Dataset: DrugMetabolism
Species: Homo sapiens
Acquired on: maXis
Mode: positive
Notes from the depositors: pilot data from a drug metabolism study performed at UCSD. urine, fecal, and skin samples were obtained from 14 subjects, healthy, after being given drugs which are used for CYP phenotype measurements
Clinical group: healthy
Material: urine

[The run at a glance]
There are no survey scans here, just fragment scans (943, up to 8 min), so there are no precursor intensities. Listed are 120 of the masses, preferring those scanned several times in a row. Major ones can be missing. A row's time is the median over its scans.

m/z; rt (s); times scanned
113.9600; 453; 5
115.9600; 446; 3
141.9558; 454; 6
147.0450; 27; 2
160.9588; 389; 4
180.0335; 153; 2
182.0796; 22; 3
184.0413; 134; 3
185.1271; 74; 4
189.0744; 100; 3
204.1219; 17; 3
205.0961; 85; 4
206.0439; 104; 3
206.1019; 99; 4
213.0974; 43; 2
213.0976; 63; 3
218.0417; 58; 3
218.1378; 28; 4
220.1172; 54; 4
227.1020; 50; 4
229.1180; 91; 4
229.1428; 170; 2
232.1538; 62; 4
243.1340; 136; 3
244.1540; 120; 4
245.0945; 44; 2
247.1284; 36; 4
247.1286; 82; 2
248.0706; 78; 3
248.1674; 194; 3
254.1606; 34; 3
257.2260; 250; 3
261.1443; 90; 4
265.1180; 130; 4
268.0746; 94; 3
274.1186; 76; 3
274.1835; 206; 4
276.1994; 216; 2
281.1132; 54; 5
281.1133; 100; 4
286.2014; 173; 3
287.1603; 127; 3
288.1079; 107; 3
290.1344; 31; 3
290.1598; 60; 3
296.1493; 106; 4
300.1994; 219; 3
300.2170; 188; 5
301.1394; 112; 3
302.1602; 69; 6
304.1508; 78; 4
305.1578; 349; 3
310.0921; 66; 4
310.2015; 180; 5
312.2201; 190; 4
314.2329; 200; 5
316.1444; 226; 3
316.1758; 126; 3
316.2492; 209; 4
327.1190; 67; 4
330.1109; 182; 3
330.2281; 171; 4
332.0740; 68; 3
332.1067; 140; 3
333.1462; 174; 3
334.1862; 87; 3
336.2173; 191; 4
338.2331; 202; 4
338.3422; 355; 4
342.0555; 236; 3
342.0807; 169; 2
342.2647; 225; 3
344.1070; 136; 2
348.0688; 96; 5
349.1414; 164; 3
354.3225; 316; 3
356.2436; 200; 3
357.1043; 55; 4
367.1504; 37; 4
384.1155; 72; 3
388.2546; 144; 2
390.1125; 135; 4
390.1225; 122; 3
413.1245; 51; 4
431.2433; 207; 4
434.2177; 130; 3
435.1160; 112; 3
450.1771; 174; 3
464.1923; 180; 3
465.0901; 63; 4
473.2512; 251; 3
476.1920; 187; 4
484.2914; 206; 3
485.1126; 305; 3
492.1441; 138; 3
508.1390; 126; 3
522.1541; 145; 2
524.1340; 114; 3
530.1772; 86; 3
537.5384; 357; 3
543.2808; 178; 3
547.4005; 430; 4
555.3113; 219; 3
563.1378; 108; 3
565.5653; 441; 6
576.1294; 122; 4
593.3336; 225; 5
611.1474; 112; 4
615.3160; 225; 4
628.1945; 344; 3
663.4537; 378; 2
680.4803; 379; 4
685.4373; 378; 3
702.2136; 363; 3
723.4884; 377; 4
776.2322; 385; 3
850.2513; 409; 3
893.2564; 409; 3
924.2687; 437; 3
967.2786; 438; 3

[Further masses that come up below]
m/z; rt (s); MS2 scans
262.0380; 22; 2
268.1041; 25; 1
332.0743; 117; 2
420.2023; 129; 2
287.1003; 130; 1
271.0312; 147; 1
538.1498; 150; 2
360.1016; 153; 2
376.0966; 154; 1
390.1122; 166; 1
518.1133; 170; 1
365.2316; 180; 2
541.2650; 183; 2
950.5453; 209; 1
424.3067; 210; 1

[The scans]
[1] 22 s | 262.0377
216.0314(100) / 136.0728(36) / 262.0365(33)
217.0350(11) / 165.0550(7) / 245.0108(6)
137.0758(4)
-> Tentatively tyrosine O-sulfate, NC(Cc1ccc(OS(=O)(=O)O)cc1)C(=O)O (C9H11NO6S, [M+H]+). A better scan would help confirm this. Confidence 0.68.
Candidates for C9H11NO6S [M+H]+, with the chance of each:
  68% tyrosine O-sulfate, NC(Cc1ccc(OS(=O)(=O)O)cc1)C(=O)O
  32% something else
Assigned peaks:
  262.0365 precursor
  245.0108 C9H9O6S+ (NH3 lost)
  216.0314 C8H10NO4S+ (CH2O2 lost)

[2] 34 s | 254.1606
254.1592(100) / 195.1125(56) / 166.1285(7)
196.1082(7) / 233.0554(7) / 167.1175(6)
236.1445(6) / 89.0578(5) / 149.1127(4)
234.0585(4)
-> [M+H]+ of C11H19N5O2; a weak lead is Verpacamide A, NC(N)=NCCCC1NC(=O)C2CCCN2C1=O or something close to it. A better scan would help confirm this. Confidence 0.61.
Assigned peaks:
  254.1592 precursor
  196.1082 C9H14N3O2+ (C2H6N2 lost)
  195.1125 C10H15N2O2+ (CH5N3 lost)
  167.1175 C9H15N2O+ (C2H5N3O lost)

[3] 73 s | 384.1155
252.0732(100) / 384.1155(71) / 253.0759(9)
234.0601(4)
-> [M+H]+, C14H17N5O8, OC(=O)CC(Nc1ncnc2c1ncn2C1OC(CO)C(O)C1O)C(=O)O, S-N6-succinyladenosine [level 2]

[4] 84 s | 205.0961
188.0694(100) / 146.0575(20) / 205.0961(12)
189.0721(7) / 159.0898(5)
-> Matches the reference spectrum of Tryptophan. Formula C11H12N2O2, ion [M+H]+, structure NC(Cc1c[nH]c2ccccc12)C(=O)O. Could also be O=C(O)CNCc1c[nH]c2ccccc12.
Assigned peaks:
  205.0961 precursor
  188.0694 C11H10NO2+ (NH3 lost)

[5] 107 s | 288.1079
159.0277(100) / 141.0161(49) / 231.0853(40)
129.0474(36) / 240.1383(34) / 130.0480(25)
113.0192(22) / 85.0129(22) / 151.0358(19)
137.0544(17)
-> [M+NH4]+ of C12H14O7; a weak lead is Phenyl glucuronide, O=C(O)C1OC(Oc2ccccc2)C(O)C(O)C1O or something close to it. Much of the strong signal is not assigned to this ion.

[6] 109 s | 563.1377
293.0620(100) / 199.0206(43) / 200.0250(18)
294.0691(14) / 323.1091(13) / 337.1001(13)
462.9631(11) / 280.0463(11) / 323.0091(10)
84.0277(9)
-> Elutes with scan 5, and the two masses fit one molecule, C12H14O7, as [M+NH4]+ there and [2M+Na]+ here. [2M+Na]+ of C12H14O7; a weak lead is Phenyl glucuronide, O=C(O)C1OC(Oc2ccccc2)C(O)C(O)C1O or something close to it. This ion alone may not settle the call. Confidence 0.65.
Assigned peaks:
  323.1091 C14H20NaO7+
  294.0691 C12H15NaO7+•
  293.0620 C12H14NaO7+
  199.0206 C6H8NaO6+

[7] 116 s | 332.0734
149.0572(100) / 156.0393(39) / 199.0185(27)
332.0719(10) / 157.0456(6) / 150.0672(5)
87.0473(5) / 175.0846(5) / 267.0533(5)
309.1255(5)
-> [M+Na]+ of C14H15NO7; a weak lead is Indoxyl-beta-glucuronide, O=C(O)C1OC(Oc2c[nH]c3ccccc23)C(O)C(O)C1O or something close to it. Confidence 0.63.
Assigned peaks:
  332.0719 precursor
  149.0572 C7H10NaO2+

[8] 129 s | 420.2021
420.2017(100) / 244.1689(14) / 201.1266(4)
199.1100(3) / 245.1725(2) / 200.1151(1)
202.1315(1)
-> [M+H]+ of C22H29NO7; a weak lead is O=C(O)C1OC(Oc2ccc3c(c2)C24CCCCC2C(C3)NCC4)C(O)C(O)C1O or something close to it. Confidence 0.68.
Assigned peaks:
  420.2017 precursor
  244.1689 C16H22NO+
  201.1266 C14H17O+
  199.1100 C14H15O+

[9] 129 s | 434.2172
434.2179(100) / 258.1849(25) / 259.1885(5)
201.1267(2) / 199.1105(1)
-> [M+H]+ of C23H31NO7; a weak lead is dextrorphan O-glucuronide, CN1CCC23CCCCC2C1Cc1ccc(OC2OC(C(=O)O)C(O)C(O)C2O)cc13 or something close to it. Confidence 0.68.
Assigned peaks:
  434.2179 precursor
  258.1849 C17H24NO+
  201.1267 C14H17O+
  199.1105 C14H15O+

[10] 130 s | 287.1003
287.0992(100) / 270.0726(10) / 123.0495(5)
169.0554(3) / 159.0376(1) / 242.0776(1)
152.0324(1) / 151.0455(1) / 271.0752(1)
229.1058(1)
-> Neutral formula C13H16N2O4 ([M+Na]+); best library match Phenylacetylglutamine, SMILES NC(=O)CCC(NC(=O)Cc1ccccc1)C(=O)O.
Assigned peaks:
  287.0992 precursor
  270.0726 C13H13NNaO4+ (NH3 lost)

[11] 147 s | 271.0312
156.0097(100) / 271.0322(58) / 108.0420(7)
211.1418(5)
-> Likely sulfamethizole, Cc1nnc(NS(=O)(=O)c2ccc(N)cc2)s1 (C9H10N4O2S2, [M+H]+). A better scan would help confirm this. Confidence 0.76.
Candidates for C9H10N4O2S2 [M+H]+, with the chance of each:
  76% sulfamethizole, Cc1nnc(NS(=O)(=O)c2ccc(N)cc2)s1
  24% something else
Assigned peaks:
  271.0322 precursor
  156.0097 C4H4N4OS+•

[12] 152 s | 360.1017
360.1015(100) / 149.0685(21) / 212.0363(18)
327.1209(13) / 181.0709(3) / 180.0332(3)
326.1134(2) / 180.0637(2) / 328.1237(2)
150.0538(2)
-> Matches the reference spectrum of Omeprazole sulfide 5-carboxylic acid. Formula C17H17N3O4S, ion [M+H]+, structure COc1ccc2[nH]c(SCc3ncc(C(=O)O)c(OC)c3C)nc2c1.
Assigned peaks:
  360.1015 precursor
  327.1209 C17H17N3O4+•
  326.1134 C17H16N3O4+ (H2S lost)
  212.0363 C9H10NO3S+ from *SCc1ncc(C(=O)O)c(OC)c1C
  150.0538 C8H8NO2+

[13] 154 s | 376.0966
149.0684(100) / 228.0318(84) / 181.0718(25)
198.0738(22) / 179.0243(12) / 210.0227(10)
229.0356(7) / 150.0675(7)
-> [M+H]+ of C17H17N3O5S; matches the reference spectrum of COc1ccc2[nH]c(S(=O)Cc3ncc(C(=O)O)c(OC)c3C)nc2c1.
Assigned peaks:
  228.0318 C9H10NO4S+ from *S(=O)Cc1ncc(C(=O)O)c(OC)c1C
  181.0718 C9H11NO3+•

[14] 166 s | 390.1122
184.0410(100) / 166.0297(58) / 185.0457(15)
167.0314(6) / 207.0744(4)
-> C18H19N3O5S, [M+H]+: cefprozil or an isomer (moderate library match). O=C(O)C1=C(C=CC)CSC2C(NC(=O)C(N)c3ccc(O)cc3)C(=O)N12.
Assigned peaks:
  184.0410 C8H10NO2S+

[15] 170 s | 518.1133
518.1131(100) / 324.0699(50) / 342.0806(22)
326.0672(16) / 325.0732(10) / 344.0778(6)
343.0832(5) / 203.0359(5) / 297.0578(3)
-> [M+H]+ of C24H21ClFN3O7; a weak lead is 1-hydroxymidazolam beta-glucuronide, O=C(O)C1OC(OCc2ncc3n2-c2ccc(Cl)cc2C(c2ccccc2F)=NC3)C(O)C(O)C1O or something close to it. Confidence 0.67.
Assigned peaks:
  518.1131 precursor
  297.0578 C17H11ClFN2+
  203.0359 C11H8ClN2+

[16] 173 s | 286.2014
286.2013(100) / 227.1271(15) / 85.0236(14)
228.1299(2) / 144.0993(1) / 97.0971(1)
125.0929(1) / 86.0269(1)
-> Lipid CAR 8:1 (C15H27NO4, [M+H]+), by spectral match.
Assigned peaks:
  286.2013 precursor
  227.1271 C12H19O4+ (C3H9N lost)

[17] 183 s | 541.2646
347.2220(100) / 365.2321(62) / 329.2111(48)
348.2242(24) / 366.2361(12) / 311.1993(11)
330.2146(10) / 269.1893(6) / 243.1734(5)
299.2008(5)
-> [M+H]+ of C27H40O11; a weak lead is CC12CCC(OC3OC(C(=O)O)C(O)C(O)C3O)CC1CCC1C2C(=O)CC2(C)C1CCC2(O)C(=O)CO or something close to it. Confidence 0.51. Likely class: Steroids and steroid derivatives.
Candidates for C27H40O11 [M+H]+, with the chance of each:
  39% CC12CCC(OC3OC(C(=O)O)C(O)C(O)C3O)CC1CCC1C2C(=O)CC2(C)C1CCC2(O)C(=O)CO
  25% CC12CCC(O)CC1CCC1C2C(=O)CC2(C)C1CCC2(O)C(=O)COC1OC(C(=O)O)C(O)C(O)C1O
  36% something else
Assigned peaks:
  365.2321 C21H33O5+
  347.2220 C21H31O4+
  329.2111 C21H29O3+
  311.1993 C21H27O2+
  299.2008 C20H27O2+
  269.1893 C19H25O+
  243.1734 C17H23O+

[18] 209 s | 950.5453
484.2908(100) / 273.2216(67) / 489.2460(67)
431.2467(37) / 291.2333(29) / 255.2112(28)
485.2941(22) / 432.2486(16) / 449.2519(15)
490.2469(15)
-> [2M+NH4]+ of C25H38O8; a weak lead is Androsterone glucuronide, CC12CCC3C(CCC4CC(OC5OC(C(=O)O)C(O)C(O)C5O)CCC43C)C1CCC2=O or something close to it. This ion alone may not settle the call. Confidence 0.65.
Assigned peaks:
  489.2460 C27H37O8+
  484.2908 C25H42NO8+
  449.2519 C25H37O7+
  431.2467 C18H39O11+
  273.2216 C19H29O+
  255.2112 C19H27+

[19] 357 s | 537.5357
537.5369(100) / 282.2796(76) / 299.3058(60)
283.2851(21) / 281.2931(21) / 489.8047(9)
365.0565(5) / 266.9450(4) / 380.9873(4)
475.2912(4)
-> [M+H]+ of C34H68N2O2; a weak lead is N-[2-(hexadecanoylamino)ethyl]hexadecanamide, CCCCCCCCCCCCCCCC(=O)NCCNC(=O)CCCCCCCCCCCCCCC or something close to it. Confidence 0.66.
Assigned peaks:
  537.5369 precursor
  299.3058 C18H39N2O+
  282.2796 C18H36NO+
  281.2931 C18H37N2+

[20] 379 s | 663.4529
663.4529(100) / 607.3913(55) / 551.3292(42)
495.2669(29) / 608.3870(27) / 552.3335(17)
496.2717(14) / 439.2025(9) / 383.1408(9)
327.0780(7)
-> Neutral formula C42H63O4P ([M+H]+); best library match Tris(2,4-di-tert-butylphenyl)phosphate, SMILES C(C)(C)(C)c1cc(C(C)(C)C)ccc1OP(=O)(Oc1ccc(C(C)(C)C)cc1C(C)(C)C)Oc1ccc(C(C)(C)C)cc1C(C)(C)C.
Assigned peaks:
  663.4529 precursor
  607.3913 C38H56O4P+ (C4H8 lost)
  551.3292 C34H48O4P+
  495.2669 C30H40O4P+
  439.2025 C26H32O4P+
  383.1408 C22H24O4P+

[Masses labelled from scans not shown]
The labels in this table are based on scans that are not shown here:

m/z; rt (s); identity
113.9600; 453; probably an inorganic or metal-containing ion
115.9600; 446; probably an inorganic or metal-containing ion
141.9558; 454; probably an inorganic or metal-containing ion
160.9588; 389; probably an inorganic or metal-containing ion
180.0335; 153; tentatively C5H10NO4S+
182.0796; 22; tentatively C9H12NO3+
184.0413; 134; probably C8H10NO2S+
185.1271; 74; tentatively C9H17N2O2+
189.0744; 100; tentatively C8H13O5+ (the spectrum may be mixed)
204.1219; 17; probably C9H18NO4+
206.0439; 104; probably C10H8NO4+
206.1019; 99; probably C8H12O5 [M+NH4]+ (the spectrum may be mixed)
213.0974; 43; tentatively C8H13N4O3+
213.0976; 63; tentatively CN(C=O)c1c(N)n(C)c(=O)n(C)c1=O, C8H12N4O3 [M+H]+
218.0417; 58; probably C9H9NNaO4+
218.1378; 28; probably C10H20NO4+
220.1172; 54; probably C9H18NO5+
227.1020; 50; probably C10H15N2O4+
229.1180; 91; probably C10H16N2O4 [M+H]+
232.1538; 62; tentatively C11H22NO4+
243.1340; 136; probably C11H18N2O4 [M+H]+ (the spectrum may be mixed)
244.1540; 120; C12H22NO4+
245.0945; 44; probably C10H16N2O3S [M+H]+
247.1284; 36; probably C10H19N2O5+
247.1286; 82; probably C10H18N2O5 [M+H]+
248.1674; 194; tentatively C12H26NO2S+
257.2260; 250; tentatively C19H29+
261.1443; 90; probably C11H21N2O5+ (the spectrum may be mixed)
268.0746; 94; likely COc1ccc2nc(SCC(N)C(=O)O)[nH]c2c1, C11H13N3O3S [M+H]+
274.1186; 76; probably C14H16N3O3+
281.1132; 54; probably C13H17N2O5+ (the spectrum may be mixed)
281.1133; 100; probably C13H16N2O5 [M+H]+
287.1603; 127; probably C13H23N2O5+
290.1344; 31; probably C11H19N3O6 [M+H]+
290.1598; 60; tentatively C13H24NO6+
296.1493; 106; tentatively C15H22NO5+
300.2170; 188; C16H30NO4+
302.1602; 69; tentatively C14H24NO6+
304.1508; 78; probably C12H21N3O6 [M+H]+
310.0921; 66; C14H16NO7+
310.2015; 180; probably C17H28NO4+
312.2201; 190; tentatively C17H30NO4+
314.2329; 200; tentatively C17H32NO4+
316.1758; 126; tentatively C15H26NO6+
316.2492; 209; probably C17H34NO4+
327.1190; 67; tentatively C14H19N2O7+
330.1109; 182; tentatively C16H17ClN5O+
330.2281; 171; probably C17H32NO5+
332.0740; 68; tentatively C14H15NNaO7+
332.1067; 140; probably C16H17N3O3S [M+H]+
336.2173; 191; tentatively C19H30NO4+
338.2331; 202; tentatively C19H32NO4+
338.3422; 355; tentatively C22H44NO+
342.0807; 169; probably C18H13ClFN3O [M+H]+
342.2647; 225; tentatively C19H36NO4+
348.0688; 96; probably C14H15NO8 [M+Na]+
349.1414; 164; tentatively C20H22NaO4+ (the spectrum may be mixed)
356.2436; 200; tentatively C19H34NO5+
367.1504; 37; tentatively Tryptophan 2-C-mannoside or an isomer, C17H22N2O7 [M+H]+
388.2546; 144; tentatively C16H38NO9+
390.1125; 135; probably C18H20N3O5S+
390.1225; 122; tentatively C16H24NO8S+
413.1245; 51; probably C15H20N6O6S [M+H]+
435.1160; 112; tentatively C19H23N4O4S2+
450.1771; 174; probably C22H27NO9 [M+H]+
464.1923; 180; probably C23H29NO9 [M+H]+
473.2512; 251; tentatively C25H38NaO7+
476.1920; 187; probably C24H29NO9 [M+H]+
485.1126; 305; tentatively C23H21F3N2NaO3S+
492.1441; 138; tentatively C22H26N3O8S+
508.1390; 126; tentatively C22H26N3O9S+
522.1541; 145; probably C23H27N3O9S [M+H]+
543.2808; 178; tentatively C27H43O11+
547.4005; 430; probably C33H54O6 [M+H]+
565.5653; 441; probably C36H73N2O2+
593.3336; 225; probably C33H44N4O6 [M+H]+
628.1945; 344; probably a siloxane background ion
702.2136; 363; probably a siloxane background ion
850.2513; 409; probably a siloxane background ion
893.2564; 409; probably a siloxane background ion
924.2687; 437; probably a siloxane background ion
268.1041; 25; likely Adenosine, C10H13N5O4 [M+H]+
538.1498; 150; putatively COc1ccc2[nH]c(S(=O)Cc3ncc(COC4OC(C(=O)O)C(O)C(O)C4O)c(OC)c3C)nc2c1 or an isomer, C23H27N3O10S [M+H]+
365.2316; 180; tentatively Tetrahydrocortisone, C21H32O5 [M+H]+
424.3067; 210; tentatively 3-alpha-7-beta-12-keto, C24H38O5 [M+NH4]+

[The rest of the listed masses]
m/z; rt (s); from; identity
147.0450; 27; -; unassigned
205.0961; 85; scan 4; putatively Tryptophan or an isomer, C11H12N2O2 [M+H]+
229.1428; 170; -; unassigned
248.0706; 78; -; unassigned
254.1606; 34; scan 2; tentatively Verpacamide A or an isomer, C11H19N5O2 [M+H]+
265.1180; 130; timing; probably [M+H]+ of the molecule that gives 287.1003 (putatively Phenylacetylglutamine)
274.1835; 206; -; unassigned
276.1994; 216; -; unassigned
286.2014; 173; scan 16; putatively CAR 8:1, C15H27NO4 [M+H]+
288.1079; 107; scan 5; tentatively Phenyl glucuronide or an isomer, C12H14O7 [M+NH4]+ (the spectrum may be mixed)
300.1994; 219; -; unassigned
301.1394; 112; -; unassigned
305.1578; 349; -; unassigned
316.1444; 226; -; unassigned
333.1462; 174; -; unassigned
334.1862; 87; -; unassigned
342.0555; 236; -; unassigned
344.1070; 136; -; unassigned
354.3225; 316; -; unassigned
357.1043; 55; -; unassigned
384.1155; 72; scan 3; putatively S-N6-succinyladenosine, C14H17N5O8 [M+H]+
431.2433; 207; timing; probably [M+H-2H2O]+ of the molecule that gives 950.5453 (tentatively Androsterone glucuronide or an isomer)
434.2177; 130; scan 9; tentatively dextrorphan O-glucuronide or an isomer, C23H31NO7 [M+H]+
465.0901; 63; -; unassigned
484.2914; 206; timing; probably [M+NH4]+ of the molecule that gives 950.5453 (tentatively Androsterone glucuronide or an isomer)
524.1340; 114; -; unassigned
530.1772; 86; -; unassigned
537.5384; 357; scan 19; tentatively N-[2-(hexadecanoylamino)ethyl]hexadecanamide or an isomer, C34H68N2O2 [M+H]+, usually a lab contaminant
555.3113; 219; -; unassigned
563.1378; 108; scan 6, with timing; probably [2M+Na]+ of the molecule that gives 288.1079 (tentatively Phenyl glucuronide or an isomer)
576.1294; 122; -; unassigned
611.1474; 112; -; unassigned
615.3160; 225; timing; probably [M+Na]+ of the molecule that gives 593.3336 (C33H44N4O6)
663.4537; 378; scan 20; putatively Tris(2,4-di-tert-butylphenyl)phosphate, C42H63O4P [M+H]+, usually a lab contaminant
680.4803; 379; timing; probably [M+NH4]+ of the molecule that gives 663.4537 (putatively Tris(2,4-di-tert-butylphenyl)phosphate), usually a lab contaminant
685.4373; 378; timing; probably [M+Na]+ of the molecule that gives 663.4537 (putatively Tris(2,4-di-tert-butylphenyl)phosphate), usually a lab contaminant
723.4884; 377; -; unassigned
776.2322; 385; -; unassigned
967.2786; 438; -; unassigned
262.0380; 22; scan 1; tentatively tyrosine O-sulfate, C9H11NO6S [M+H]+
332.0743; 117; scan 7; tentatively Indoxyl-beta-glucuronide or an isomer, C14H15NO7 [M+Na]+
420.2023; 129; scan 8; tentatively O=C(O)C1OC(Oc2ccc3c(c2)C24CCCCC2C(C3)NCC4)C(O)C(O)C1O or an isomer, C22H29NO7 [M+H]+
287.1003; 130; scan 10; putatively Phenylacetylglutamine, C13H16N2O4 [M+Na]+
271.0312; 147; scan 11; likely sulfamethizole, C9H10N4O2S2 [M+H]+, often an added standard
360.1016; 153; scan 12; putatively Omeprazole sulfide 5-carboxylic acid, C17H17N3O4S [M+H]+
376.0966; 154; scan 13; putatively COc1ccc2[nH]c(S(=O)Cc3ncc(C(=O)O)c(OC)c3C)nc2c1, C17H17N3O5S [M+H]+
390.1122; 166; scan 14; tentatively cefprozil or an isomer, C18H19N3O5S [M+H]+
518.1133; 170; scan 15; tentatively 1-hydroxymidazolam beta-glucuronide or an isomer, C24H21ClFN3O7 [M+H]+
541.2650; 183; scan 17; tentatively CC12CCC(OC3OC(C(=O)O)C(O)C(O)C3O)CC1CCC1C2C(=O)CC2(C)C1CCC2(O)C(=O)CO or an isomer, C27H40O11 [M+H]+
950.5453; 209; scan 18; tentatively Androsterone glucuronide or an isomer, C25H38O8 [2M+NH4]+

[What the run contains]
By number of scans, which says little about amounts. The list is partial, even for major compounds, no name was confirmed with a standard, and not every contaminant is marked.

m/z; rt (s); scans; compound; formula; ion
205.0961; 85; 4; putatively Tryptophan or an isomer; C11H12N2O2; [M+H]+
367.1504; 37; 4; tentatively Tryptophan 2-C-mannoside or an isomer; C17H22N2O7; [M+H]+
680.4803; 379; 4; putatively Tris(2,4-di-tert-butylphenyl)phosphate, usually a lab contaminant; C42H63O4P; probably [M+NH4]+
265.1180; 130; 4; putatively Phenylacetylglutamine; C13H16N2O4; probably [M+H]+
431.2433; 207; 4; tentatively Androsterone glucuronide or an isomer; C25H38O8; probably [M+H-2H2O]+
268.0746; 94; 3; likely COc1ccc2nc(SCC(N)C(=O)O)[nH]c2c1; C11H13N3O3S; [M+H]+
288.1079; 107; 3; tentatively Phenyl glucuronide or an isomer (the spectrum may be mixed); C12H14O7; [M+NH4]+
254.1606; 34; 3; tentatively Verpacamide A or an isomer; C11H19N5O2; [M+H]+
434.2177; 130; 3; tentatively dextrorphan O-glucuronide or an isomer; C23H31NO7; [M+H]+
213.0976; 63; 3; tentatively CN(C=O)c1c(N)n(C)c(=O)n(C)c1=O; C8H12N4O3; [M+H]+
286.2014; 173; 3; putatively CAR 8:1; C15H27NO4; [M+H]+
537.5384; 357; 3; tentatively N-[2-(hexadecanoylamino)ethyl]hexadecanamide or an isomer, usually a lab contaminant; C34H68N2O2; [M+H]+
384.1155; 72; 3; putatively S-N6-succinyladenosine; C14H17N5O8; [M+H]+
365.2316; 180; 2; tentatively Tetrahydrocortisone; C21H32O5; [M+H]+
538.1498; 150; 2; putatively COc1ccc2[nH]c(S(=O)Cc3ncc(COC4OC(C(=O)O)C(O)C(O)C4O)c(OC)c3C)nc2c1 or an isomer; C23H27N3O10S; [M+H]+
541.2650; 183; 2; tentatively CC12CCC(OC3OC(C(=O)O)C(O)C(O)C3O)CC1CCC1C2C(=O)CC2(C)C1CCC2(O)C(=O)CO or an isomer; C27H40O11; [M+H]+
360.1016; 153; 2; putatively Omeprazole sulfide 5-carboxylic acid; C17H17N3O4S; [M+H]+
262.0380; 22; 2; tentatively tyrosine O-sulfate; C9H11NO6S; [M+H]+
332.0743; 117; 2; tentatively Indoxyl-beta-glucuronide or an isomer; C14H15NO7; [M+Na]+
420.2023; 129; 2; tentatively O=C(O)C1OC(Oc2ccc3c(c2)C24CCCCC2C(C3)NCC4)C(O)C(O)C1O or an isomer; C22H29NO7; [M+H]+
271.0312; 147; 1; likely sulfamethizole, often an added standard; C9H10N4O2S2; [M+H]+
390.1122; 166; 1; tentatively cefprozil or an isomer; C18H19N3O5S; [M+H]+
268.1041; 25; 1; likely Adenosine; C10H13N5O4; [M+H]+
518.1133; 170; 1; tentatively 1-hydroxymidazolam beta-glucuronide or an isomer; C24H21ClFN3O7; [M+H]+
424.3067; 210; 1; tentatively 3-alpha-7-beta-12-keto; C24H38O5; [M+NH4]+
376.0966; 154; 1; putatively COc1ccc2[nH]c(S(=O)Cc3ncc(C(=O)O)c(OC)c3C)nc2c1; C17H17N3O5S; [M+H]+